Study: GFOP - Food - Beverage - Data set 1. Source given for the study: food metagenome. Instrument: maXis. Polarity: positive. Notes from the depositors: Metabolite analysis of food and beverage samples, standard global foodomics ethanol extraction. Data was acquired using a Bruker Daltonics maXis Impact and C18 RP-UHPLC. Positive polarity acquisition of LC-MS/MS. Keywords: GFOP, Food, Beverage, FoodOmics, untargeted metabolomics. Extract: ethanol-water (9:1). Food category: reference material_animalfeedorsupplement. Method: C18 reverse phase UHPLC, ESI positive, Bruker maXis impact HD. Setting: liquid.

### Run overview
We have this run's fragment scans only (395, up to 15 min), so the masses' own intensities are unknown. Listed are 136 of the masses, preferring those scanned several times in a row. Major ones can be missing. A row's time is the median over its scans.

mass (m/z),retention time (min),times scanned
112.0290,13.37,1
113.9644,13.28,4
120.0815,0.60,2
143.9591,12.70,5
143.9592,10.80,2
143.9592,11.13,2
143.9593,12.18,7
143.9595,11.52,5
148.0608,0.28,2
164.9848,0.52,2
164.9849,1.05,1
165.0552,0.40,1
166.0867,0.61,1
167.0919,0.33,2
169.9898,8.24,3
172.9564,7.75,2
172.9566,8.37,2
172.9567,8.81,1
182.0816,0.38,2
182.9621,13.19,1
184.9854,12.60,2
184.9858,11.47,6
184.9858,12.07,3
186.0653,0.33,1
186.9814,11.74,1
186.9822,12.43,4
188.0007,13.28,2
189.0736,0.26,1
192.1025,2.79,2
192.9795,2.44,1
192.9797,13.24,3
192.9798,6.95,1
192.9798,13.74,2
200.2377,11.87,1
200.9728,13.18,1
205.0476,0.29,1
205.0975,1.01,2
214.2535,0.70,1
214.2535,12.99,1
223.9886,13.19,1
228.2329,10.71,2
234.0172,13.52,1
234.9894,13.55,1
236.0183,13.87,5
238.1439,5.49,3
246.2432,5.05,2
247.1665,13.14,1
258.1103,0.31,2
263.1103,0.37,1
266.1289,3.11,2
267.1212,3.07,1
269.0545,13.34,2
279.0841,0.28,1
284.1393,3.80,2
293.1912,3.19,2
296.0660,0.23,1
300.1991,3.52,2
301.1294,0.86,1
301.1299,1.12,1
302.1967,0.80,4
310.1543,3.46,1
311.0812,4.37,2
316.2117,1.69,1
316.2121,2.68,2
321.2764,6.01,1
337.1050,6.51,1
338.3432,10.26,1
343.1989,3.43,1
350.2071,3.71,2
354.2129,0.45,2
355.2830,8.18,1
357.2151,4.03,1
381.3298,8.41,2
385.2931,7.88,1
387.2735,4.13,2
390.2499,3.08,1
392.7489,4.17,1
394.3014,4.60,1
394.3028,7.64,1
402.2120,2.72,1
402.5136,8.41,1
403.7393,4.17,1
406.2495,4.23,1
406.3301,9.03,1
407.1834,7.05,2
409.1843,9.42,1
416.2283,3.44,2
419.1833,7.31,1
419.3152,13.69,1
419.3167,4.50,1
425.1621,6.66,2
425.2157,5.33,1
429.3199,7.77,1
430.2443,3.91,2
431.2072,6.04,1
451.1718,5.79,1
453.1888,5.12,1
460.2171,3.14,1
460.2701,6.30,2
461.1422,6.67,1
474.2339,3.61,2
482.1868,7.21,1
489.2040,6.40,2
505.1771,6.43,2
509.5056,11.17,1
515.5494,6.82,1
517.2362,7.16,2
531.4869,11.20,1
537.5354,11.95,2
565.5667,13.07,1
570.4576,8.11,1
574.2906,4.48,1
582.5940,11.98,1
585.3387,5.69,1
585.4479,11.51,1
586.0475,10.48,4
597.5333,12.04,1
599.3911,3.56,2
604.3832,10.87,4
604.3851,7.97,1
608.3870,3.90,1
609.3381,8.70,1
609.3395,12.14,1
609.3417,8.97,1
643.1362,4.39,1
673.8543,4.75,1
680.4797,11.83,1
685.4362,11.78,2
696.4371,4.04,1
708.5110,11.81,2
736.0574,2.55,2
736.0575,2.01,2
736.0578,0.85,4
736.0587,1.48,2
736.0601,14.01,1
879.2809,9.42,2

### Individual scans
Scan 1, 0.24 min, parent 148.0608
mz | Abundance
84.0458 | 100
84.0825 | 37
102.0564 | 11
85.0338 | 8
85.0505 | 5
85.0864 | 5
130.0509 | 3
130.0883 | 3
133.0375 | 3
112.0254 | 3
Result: glutamic acid, NC(CCC(=O)O)C(=O)O; C5H9NO4, [M+H]+. No standard was run. Confidence 0.98.
Annotated peaks:
84.0458 = C4H6NO+
102.0564 = C4H8NO2+
Candidates for C5H9NO4 [M+H]+, with the chance of each:
glutamic acid, NC(CCC(=O)O)C(=O)O: 98%
not listed: 2%

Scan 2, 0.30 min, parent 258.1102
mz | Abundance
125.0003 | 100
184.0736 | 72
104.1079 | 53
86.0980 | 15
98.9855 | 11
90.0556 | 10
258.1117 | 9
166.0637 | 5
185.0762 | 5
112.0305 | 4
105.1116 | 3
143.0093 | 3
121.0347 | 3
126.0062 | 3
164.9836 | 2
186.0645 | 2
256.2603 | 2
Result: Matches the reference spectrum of Glycero-3-phosphocholine. Formula C8H20NO6P, ion [M+H]+, structure [O-]P(=O)(OCC[N+](C)(C)C)OCC(O)CO.
Annotated peaks:
98.9855 = H4O4P+
104.1079 = C5H14NO+ choline
125.0003 = C2H6O4P+
166.0637 = C5H13NO3P+ (*P(=O)([O-])OCC[N+](C)(C)C)
184.0736 = C5H15NO4P+ phosphocholine head group
258.1117 = C8H21NO6P+ (precursor)

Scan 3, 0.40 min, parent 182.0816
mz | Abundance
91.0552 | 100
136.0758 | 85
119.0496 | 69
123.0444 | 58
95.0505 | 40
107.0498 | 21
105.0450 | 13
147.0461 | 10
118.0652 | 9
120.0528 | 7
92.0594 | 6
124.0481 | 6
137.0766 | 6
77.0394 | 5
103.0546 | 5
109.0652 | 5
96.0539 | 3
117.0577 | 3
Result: C9H11NO3, seen as [M+H]+. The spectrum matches Tyrosine, NC(Cc1ccc(O)cc1)C(=O)O (MSI level 2).
Annotated peaks:
77.0394 = C6H5+ phenyl
91.0552 = C7H7+ benzyl/tropylium
95.0505 = C6H7O+ (*c1ccc(O)cc1)
103.0546 = C8H7+
107.0498 = C7H7O+ hydroxybenzyl
109.0652 = C7H9O+ (*Cc1ccc(O)cc1)
118.0652 = C8H8N+
119.0496 = C8H7O+
123.0444 = C7H7O2+
136.0758 = C8H10NO+ tyrosine immonium

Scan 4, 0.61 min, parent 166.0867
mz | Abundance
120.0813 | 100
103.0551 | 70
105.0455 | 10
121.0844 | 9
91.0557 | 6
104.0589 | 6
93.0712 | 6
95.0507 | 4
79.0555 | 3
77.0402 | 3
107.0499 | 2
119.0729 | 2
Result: Phenylalanine, C9H11NO2, [M+H]+, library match (level 2). SMILES c1ccc(CC(N)C(=O)O)cc1.
Annotated peaks:
79.0555 = C6H7+ (*c1ccccc1)
91.0557 = C7H7+ benzyl/tropylium
93.0712 = C7H9+ (*Cc1ccccc1)
95.0507 = C6H7O+
103.0551 = C8H7+
120.0813 = C8H10N+ phenylalanine immonium

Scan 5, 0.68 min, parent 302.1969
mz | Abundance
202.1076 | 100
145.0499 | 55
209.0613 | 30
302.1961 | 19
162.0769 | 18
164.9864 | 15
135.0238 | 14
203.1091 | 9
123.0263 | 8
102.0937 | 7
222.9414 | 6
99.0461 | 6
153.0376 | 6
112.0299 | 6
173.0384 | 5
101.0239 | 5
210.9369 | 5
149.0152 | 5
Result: Ion C15H28NO5+, likely [M+H]+ of C15H27NO5; structure open. This scan alone may not settle the call. Confidence 0.76.
Annotated peaks:
101.0239 = C4H5O3+
145.0499 = C6H9O4+
162.0769 = C6H12NO4+
202.1076 = C9H16NO4+
302.1961 = C15H28NO5+ (precursor)
Candidates for C15H27NO5 [M+H]+, with the chance of each:
CC1(C)CC(OC(=O)CCC(=O)O)CC(C)(C)N1CCO: 46%
CC1(C)CC(O)CC(C)(C)N1CCOC(=O)CCC(=O)O: 3%
CCON1C(C)(C)CC(OC(=O)CCC(=O)O)CC1(C)C: 3%
not listed: 48%

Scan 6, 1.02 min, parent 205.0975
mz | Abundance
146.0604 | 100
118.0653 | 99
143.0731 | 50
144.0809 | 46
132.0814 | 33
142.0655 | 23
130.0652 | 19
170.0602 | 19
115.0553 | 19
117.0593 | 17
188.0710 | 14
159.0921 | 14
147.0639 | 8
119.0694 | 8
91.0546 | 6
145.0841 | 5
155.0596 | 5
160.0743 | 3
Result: Tryptophan, C11H12N2O2, [M+H]+, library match (level 2). SMILES NC(Cc1c[nH]c2ccccc12)C(=O)O.
Annotated peaks:
91.0546 = C7H7+
115.0553 = C9H7+
118.0653 = C8H8N+ (*c1c[nH]c2ccccc12)
130.0652 = C9H8N+ indolylmethyl (quinolinium)
132.0814 = C9H10N+ (*Cc1c[nH]c2ccccc12)
142.0655 = C10H8N+
143.0731 = C10H9N+•
144.0809 = C10H10N+
146.0604 = C9H8NO+
159.0921 = C10H11N2+ tryptophan immonium
170.0602 = C11H8NO+
188.0710 = C11H10NO2+

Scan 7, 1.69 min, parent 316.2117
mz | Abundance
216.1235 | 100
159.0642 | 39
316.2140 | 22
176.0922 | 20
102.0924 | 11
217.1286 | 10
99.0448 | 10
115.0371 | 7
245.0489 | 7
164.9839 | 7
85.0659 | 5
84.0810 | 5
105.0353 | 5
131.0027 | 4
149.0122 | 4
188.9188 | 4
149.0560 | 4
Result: [M+H]+ of C16H29NO5; best candidate, uncertain: COC(=O)CCC(=O)OCCN1C(C)(C)CC(O)CC1(C)C. Confidence 0.63.
Annotated peaks:
84.0810 = C5H10N+
85.0659 = C5H9O+
99.0448 = C5H7O2+
102.0924 = C5H12NO+
176.0922 = C7H14NO4+
216.1235 = C10H18NO4+
316.2140 = C16H30NO5+ (precursor)
Candidates for C16H29NO5 [M+H]+, with the chance of each:
COC(=O)CCC(=O)OCCN1C(C)(C)CC(O)CC1(C)C: 63%
C=C(CC(=O)OC)OOCCN1C(C)(C)CC(O)CC1(C)C: 6%
COC(=O)CCC(=O)OCCN1C(C)(C)CCC(O)C1(C)C: 3%
not listed: 28%

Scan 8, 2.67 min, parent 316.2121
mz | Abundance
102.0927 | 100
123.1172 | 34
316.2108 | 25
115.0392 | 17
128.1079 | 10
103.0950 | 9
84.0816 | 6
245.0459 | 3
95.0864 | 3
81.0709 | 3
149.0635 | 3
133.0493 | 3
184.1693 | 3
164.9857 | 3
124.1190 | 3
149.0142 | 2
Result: Ion C16H30NO5+, likely [M+H]+ of C16H29NO5; structure open. Confidence 0.91. Likely class: Fatty Acyls.
Annotated peaks:
84.0816 = C5H10N+
102.0927 = C5H12NO+
115.0392 = C5H7O3+
123.1172 = C9H15+
128.1079 = C7H14NO+
316.2108 = C16H30NO5+ (precursor)
Candidates for C16H29NO5 [M+H]+, with the chance of each:
COC(=O)CCC(=O)OCCN1C(C)(C)CC(O)CC1(C)C: 11%
CC1(C)CC(OC(=O)CCCC(=O)O)CC(C)(C)N1CCO (in silico): 3%
COC(=O)CCC(=O)OC1CC(C)(C)N(CCO)C(C)(C)C1 (in silico): 3%
not listed: 83%

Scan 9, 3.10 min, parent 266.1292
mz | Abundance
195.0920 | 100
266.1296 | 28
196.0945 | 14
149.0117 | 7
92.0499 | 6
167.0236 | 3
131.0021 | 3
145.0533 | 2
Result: Ion C16H16N3O+, likely [M+H]+ of C16H15N3O; structure open. Confidence 0.85.
Annotated peaks:
92.0499 = C6H6N+
195.0920 = C13H11N2+
266.1296 = C16H16N3O+ (precursor)

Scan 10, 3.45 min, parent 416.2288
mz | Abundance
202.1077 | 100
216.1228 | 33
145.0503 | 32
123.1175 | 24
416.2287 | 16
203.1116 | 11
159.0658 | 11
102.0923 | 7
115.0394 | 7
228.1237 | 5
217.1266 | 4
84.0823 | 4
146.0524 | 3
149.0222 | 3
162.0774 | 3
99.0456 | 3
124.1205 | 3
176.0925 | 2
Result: Ion C20H34NO8+, likely [M+H]+ of C20H33NO8; structure open. Confidence 0.93.
Annotated peaks:
102.0923 = C5H12NO+
115.0394 = C5H7O3+
123.1175 = C9H15+
145.0503 = C6H9O4+
159.0658 = C7H11O4+
202.1077 = C9H16NO4+
228.1237 = C11H18NO4+
416.2287 = C20H34NO8+ (precursor)
Candidates for C20H33NO8 [M+H]+, with the chance of each:
COC(=O)CCC(=O)OC1CC(C)(C)N(CCOC(=O)CCC(=O)O)C(C)(C)C1 (in silico): 21%
not listed: 79%

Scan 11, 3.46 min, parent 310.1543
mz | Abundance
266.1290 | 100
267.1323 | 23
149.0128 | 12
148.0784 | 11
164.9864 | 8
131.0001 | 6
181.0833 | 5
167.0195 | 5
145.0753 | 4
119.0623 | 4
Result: [M+H]+ of C18H19N3O2; best candidate, uncertain: Nerisopam, COc1cc2c(cc1OC)C(c1ccc(N)cc1)=NN=C(C)C2. Confidence 0.62.
Annotated peaks:
266.1290 = C16H16N3O+
Candidates for C18H19N3O2 [M+H]+, with the chance of each:
Nerisopam, COc1cc2c(cc1OC)C(c1ccc(N)cc1)=NN=C(C)C2: 62%
not listed: 38%

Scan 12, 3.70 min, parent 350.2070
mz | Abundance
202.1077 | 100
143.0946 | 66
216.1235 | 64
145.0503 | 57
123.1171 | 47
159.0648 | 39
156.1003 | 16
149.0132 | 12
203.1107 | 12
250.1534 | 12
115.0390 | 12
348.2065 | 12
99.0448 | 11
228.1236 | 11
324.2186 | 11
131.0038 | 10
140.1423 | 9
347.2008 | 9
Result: Ion C18H28N3O4+, likely [M+H]+ of C18H27N3O4; structure open. This scan alone may not settle the call. Confidence 0.87.
Annotated peaks:
99.0448 = C5H7O2+
115.0390 = C5H7O3+
123.1171 = C9H15+
145.0503 = C6H9O4+
202.1077 = C9H16NO4+
216.1235 = C10H18NO4+
228.1236 = C11H18NO4+
Candidates for C18H27N3O4 [M+H]+, with the chance of each:
Leu-Ala-Phe, CC(C)CC(N)C(=O)NC(C)C(=O)NC(Cc1ccccc1)C(=O)O: 5%
Ile-Ala-Phe, CCC(C)C(N)C(=O)NC(C)C(=O)NC(Cc1ccccc1)C(=O)O: 5%
not listed: 90%

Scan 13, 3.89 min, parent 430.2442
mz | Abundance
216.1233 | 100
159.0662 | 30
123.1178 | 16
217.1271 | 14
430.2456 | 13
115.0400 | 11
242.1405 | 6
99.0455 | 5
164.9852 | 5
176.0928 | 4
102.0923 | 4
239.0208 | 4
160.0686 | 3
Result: [M+H]+ of C21H35NO8, probably COC(=O)CCC(=O)OCCN1C(C)(C)CC(OC(=O)CCC(=O)OC)CC1(C)C. Confidence 0.78. Likely class: Carboxylic acids and derivatives.
Annotated peaks:
99.0455 = C5H7O2+
115.0400 = C5H7O3+ (*C(=O)CCC(=O)OC)
123.1178 = C9H15+
159.0662 = C7H11O4+ (*CCOC(=O)CCC(=O)OC)
176.0928 = C7H14NO4+
216.1233 = C10H18NO4+
242.1405 = C12H20NO4+
430.2456 = C21H36NO8+ (precursor)
Candidates for C21H35NO8 [M+H]+, with the chance of each:
COC(=O)CCC(=O)OCCN1C(C)(C)CC(OC(=O)CCC(=O)OC)CC1(C)C: 78%
not listed: 22%

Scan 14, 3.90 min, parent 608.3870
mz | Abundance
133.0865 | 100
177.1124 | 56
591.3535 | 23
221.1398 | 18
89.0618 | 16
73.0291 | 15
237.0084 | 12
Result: [M+NH4]+ of C26H54O14; best candidate, uncertain: HO-PEG13-OH, OCCOCCOCCOCCOCCOCCOCCOCCOCCOCCOCCOCCOCCO. Confidence 0.55.
Annotated peaks:
73.0291 = C3H5O2+
133.0865 = C6H13O3+
177.1124 = C8H17O4+
221.1398 = C10H21O5+
Candidates for C26H54O14 [M+NH4]+, with the chance of each:
HO-PEG13-OH, OCCOCCOCCOCCOCCOCCOCCOCCOCCOCCOCCOCCOCCO: 55%
not listed: 45%

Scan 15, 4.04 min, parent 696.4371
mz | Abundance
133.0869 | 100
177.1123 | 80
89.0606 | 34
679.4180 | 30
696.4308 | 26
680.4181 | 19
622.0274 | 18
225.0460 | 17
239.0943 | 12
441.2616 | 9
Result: [M+NH4]+ of C30H62O16, probably HO-PEG15-OH, OCCOCCOCCOCCOCCOCCOCCOCCOCCOCCOCCOCCOCCOCCOCCO. Confidence 0.72.
Annotated peaks:
89.0606 = C4H9O2+ (*CCOCCO)
133.0869 = C6H13O3+ (*CCOCCOCCO)
177.1123 = C8H17O4+ (*CCOCCOCCOCCO)
239.0943 = C12H15O5+
679.4180 = C30H63O16+
Candidates for C30H62O16 [M+NH4]+, with the chance of each:
HO-PEG15-OH, OCCOCCOCCOCCOCCOCCOCCOCCOCCOCCOCCOCCOCCOCCOCCO: 72%
not listed: 28%

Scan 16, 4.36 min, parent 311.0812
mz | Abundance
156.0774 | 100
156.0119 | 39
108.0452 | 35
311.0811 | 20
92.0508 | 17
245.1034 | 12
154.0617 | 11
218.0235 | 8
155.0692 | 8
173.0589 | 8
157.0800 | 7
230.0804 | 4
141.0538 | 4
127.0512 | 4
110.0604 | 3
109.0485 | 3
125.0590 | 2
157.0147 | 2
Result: [M+H]+ of C12H14N4O4S, probably Sulfadimethoxine, COc1cc(NS(=O)(=O)c2ccc(N)cc2)nc(OC)n1. Confidence 0.79. Likely class: Benzene and substituted derivatives.
Annotated peaks:
92.0508 = C6H6N+ (*c1ccc(N)cc1)
108.0452 = C6H6NO+
154.0617 = C6H8N3O2+ (*Nc1cc(OC)nc(OC)n1)
156.0119 = C6H6NO2S+ (*S(=O)(=O)c1ccc(N)cc1)
156.0774 = C6H10N3O2+ (*Nc1cc(OC)nc(OC)n1)
218.0235 = C6H8N3O4S+ (*S(=O)(=O)Nc1cc(OC)nc(OC)n1)
245.1034 = C12H13N4O2+
311.0811 = C12H15N4O4S+ (precursor)
Candidates for C12H14N4O4S [M+H]+, with the chance of each:
Sulfadimethoxine, COc1cc(NS(=O)(=O)c2ccc(N)cc2)nc(OC)n1: 79%
sulphamoprine, COc1cc(OC)nc(NS(=O)(=O)c2ccc(N)cc2)n1: 9%
Sulfadoxine, COc1ncnc(NS(=O)(=O)c2ccc(N)cc2)c1OC: 5%
not listed: 7%

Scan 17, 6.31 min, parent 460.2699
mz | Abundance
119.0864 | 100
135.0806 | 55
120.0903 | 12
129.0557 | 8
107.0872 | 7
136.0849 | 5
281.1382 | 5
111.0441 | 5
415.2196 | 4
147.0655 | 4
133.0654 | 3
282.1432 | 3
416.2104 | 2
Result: Ion C26H38NO6+, likely [M+NH4]+ of C26H34O6; structure open. This scan alone may not settle the call. Confidence 0.75.
Annotated peaks:
107.0872 = C8H11+
111.0441 = C6H7O2+
119.0864 = C9H11+
129.0557 = C6H9O3+
135.0806 = C9H11O+

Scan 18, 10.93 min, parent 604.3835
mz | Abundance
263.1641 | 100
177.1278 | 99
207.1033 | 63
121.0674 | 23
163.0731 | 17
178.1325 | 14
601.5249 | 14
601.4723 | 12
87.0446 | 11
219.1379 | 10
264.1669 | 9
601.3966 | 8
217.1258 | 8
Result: [M+NH4]+ of C34H50O8; best candidate, uncertain: Cc1cc(CCC(=O)OCCOCCOCCOC(=O)CCc2cc(C)c(O)c(C(C)(C)C)c2)cc(C(C)(C)C)c1O. Confidence 0.67.
Annotated peaks:
87.0446 = C4H7O2+
177.1278 = C12H17O+
207.1033 = C12H15O3+
219.1379 = C14H19O2+
263.1641 = C16H23O3+
Candidates for C34H50O8 [M+NH4]+, with the chance of each:
Cc1cc(CCC(=O)OCCOCCOCCOC(=O)CCc2cc(C)c(O)c(C(C)(C)C)c2)cc(C(C)(C)C)c1O: 67%
not listed: 33%

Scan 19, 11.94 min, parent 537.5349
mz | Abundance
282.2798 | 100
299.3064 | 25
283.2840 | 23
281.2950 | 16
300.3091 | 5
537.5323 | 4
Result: Tentatively N-[2-(hexadecanoylamino)ethyl]hexadecanamide, CCCCCCCCCCCCCCCC(=O)NCCNC(=O)CCCCCCCCCCCCCCC or a related isomer (C34H68N2O2, [M+H]+). Confidence 0.68.
Annotated peaks:
281.2950 = C18H37N2+
282.2798 = C18H36NO+
299.3064 = C18H39N2O+
537.5323 = C34H69N2O2+ (precursor)

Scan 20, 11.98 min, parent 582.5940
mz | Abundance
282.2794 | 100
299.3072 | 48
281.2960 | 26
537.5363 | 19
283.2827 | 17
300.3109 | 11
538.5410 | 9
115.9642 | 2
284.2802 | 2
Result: Likely N-[2-(hexadecanoylamino)ethyl]octadecanamide, CCCCCCCCCCCCCCCCCC(=O)NCCNC(=O)CCCCCCCCCCCCCCC or a close isomer (C36H72N2O2, [M+NH4]+). Confidence 0.71.
Annotated peaks:
281.2960 = C18H37N2+
282.2794 = C18H36NO+
299.3072 = C18H39N2O+
537.5363 = C34H69N2O2+

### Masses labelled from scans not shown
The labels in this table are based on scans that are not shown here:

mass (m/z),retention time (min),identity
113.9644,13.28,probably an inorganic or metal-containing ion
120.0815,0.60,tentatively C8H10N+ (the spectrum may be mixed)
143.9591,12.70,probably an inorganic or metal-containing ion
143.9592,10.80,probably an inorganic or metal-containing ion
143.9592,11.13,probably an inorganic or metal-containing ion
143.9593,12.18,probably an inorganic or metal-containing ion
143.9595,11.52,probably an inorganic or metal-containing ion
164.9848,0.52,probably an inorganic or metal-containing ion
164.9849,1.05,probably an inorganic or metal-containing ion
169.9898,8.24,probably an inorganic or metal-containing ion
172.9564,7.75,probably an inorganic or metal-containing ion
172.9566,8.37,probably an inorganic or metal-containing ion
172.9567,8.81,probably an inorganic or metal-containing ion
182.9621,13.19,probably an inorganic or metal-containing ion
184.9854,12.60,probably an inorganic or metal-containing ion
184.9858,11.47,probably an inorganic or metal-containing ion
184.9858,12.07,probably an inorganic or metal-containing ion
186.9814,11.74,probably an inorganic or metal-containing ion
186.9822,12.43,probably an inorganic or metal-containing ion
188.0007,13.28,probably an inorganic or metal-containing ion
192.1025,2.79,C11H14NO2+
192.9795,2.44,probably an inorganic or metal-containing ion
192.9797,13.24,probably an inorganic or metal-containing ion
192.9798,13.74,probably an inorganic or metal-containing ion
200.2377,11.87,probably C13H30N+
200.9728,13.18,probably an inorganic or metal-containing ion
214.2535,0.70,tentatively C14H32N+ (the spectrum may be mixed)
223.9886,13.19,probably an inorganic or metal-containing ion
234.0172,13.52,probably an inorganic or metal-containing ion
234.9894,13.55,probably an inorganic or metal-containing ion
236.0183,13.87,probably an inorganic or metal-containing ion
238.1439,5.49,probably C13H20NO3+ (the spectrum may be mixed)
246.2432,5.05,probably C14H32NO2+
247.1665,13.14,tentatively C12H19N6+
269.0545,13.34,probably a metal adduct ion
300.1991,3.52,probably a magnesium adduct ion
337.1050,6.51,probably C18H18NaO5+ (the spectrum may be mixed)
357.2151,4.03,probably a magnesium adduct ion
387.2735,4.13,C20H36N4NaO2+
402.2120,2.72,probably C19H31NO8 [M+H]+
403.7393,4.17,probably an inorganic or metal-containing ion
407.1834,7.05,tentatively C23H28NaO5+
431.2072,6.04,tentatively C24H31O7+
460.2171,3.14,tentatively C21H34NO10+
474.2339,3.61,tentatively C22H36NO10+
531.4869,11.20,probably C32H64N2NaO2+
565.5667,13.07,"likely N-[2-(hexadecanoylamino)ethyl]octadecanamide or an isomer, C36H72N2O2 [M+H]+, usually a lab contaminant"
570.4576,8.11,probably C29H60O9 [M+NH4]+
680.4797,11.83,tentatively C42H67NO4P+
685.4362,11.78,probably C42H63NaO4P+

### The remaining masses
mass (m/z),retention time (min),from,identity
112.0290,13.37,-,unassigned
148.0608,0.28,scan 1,"glutamic acid, C5H9NO4 [M+H]+"
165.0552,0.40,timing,probably [M+H-NH3]+ of the molecule that gives 182.0816 (putatively Tyrosine)
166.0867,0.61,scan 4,"putatively Phenylalanine, C9H11NO2 [M+H]+"
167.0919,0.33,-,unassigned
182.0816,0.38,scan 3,"putatively Tyrosine, C9H11NO3 [M+H]+"
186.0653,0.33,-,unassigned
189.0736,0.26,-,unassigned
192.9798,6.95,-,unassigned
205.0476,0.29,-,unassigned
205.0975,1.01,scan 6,"putatively Tryptophan, C11H12N2O2 [M+H]+"
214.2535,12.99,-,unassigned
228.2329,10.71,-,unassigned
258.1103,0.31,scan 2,"putatively Glycero-3-phosphocholine, C8H20NO6P [M+H]+"
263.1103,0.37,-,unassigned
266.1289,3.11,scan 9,probably C16H15N3O [M+H]+
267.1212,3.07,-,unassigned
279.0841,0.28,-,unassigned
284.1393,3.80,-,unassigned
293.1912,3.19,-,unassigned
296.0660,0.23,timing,probably [M+K]+ of the molecule that gives 258.1103 (putatively Glycero-3-phosphocholine)
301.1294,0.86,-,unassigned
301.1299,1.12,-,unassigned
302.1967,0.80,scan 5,probably C15H27NO5 [M+H]+
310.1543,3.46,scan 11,"tentatively Nerisopam, C18H19N3O2 [M+H]+"
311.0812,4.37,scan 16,"likely Sulfadimethoxine, C12H14N4O4S [M+H]+, often an added standard"
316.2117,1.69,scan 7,"tentatively COC(=O)CCC(=O)OCCN1C(C)(C)CC(O)CC1(C)C, C16H29NO5 [M+H]+, usually a lab contaminant"
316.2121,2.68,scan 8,probably C16H29NO5 [M+H]+
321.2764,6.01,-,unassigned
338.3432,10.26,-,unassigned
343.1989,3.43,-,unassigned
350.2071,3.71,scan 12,probably C18H27N3O4 [M+H]+
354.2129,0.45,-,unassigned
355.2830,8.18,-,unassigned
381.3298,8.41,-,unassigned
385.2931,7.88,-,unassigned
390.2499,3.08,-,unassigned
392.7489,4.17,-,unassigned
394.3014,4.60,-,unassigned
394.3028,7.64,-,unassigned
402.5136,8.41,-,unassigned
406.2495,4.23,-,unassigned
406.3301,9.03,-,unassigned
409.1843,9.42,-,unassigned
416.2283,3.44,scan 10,probably C20H33NO8 [M+H]+
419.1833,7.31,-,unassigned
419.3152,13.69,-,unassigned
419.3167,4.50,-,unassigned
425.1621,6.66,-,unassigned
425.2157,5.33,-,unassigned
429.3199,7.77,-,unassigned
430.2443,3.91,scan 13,"likely COC(=O)CCC(=O)OCCN1C(C)(C)CC(OC(=O)CCC(=O)OC)CC1(C)C, C21H35NO8 [M+H]+, usually a lab contaminant"
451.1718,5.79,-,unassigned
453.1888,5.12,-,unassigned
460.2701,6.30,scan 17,probably C26H34O6 [M+NH4]+
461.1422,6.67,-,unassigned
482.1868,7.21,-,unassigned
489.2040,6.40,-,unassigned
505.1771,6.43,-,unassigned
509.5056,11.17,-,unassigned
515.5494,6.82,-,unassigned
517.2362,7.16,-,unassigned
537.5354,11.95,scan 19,"tentatively N-[2-(hexadecanoylamino)ethyl]hexadecanamide or an isomer, C34H68N2O2 [M+H]+, usually a lab contaminant"
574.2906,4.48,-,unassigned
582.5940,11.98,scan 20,"likely N-[2-(hexadecanoylamino)ethyl]octadecanamide or an isomer, C36H72N2O2 [M+NH4]+, usually a lab contaminant"
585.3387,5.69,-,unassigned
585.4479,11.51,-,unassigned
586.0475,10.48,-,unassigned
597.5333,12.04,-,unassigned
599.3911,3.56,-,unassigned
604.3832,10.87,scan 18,"tentatively Cc1cc(CCC(=O)OCCOCCOCCOC(=O)CCc2cc(C)c(O)c(C(C)(C)C)c2)cc(C(C)(C)C)c1O, C34H50O8 [M+NH4]+, usually a lab contaminant"
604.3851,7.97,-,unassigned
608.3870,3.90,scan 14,"tentatively HO-PEG13-OH, C26H54O14 [M+NH4]+, usually a lab contaminant"
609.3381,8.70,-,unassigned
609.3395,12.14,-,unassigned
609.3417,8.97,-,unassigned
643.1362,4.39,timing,"probably [2M+Na]+ of the molecule that gives 311.0812 (likely Sulfadimethoxine), often an added standard"
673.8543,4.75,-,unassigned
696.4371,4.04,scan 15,"likely HO-PEG15-OH, C30H62O16 [M+NH4]+, usually a lab contaminant"
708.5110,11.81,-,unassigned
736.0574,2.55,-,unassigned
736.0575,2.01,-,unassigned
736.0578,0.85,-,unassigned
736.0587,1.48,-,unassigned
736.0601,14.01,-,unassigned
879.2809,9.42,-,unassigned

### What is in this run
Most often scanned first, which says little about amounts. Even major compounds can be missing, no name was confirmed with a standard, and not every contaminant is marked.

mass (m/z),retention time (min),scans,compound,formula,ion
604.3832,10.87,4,"tentatively Cc1cc(CCC(=O)OCCOCCOCCOC(=O)CCc2cc(C)c(O)c(C(C)(C)C)c2)cc(C(C)(C)C)c1O, usually a lab contaminant",C34H50O8,[M+NH4]+
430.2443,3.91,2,"likely COC(=O)CCC(=O)OCCN1C(C)(C)CC(OC(=O)CCC(=O)OC)CC1(C)C, usually a lab contaminant",C21H35NO8,[M+H]+
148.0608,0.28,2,glutamic acid,C5H9NO4,[M+H]+
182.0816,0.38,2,putatively Tyrosine,C9H11NO3,[M+H]+
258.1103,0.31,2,putatively Glycero-3-phosphocholine,C8H20NO6P,[M+H]+
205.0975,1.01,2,putatively Tryptophan,C11H12N2O2,[M+H]+
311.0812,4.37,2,"likely Sulfadimethoxine, often an added standard",C12H14N4O4S,[M+H]+
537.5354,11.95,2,"tentatively N-[2-(hexadecanoylamino)ethyl]hexadecanamide or an isomer, usually a lab contaminant",C34H68N2O2,[M+H]+
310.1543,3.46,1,tentatively Nerisopam,C18H19N3O2,[M+H]+
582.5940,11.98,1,"likely N-[2-(hexadecanoylamino)ethyl]octadecanamide or an isomer, usually a lab contaminant",C36H72N2O2,[M+NH4]+
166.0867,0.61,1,putatively Phenylalanine,C9H11NO2,[M+H]+
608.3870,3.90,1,"tentatively HO-PEG13-OH, usually a lab contaminant",C26H54O14,[M+NH4]+
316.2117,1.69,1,"tentatively COC(=O)CCC(=O)OCCN1C(C)(C)CC(O)CC1(C)C, usually a lab contaminant",C16H29NO5,[M+H]+
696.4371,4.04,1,"likely HO-PEG15-OH, usually a lab contaminant",C30H62O16,[M+NH4]+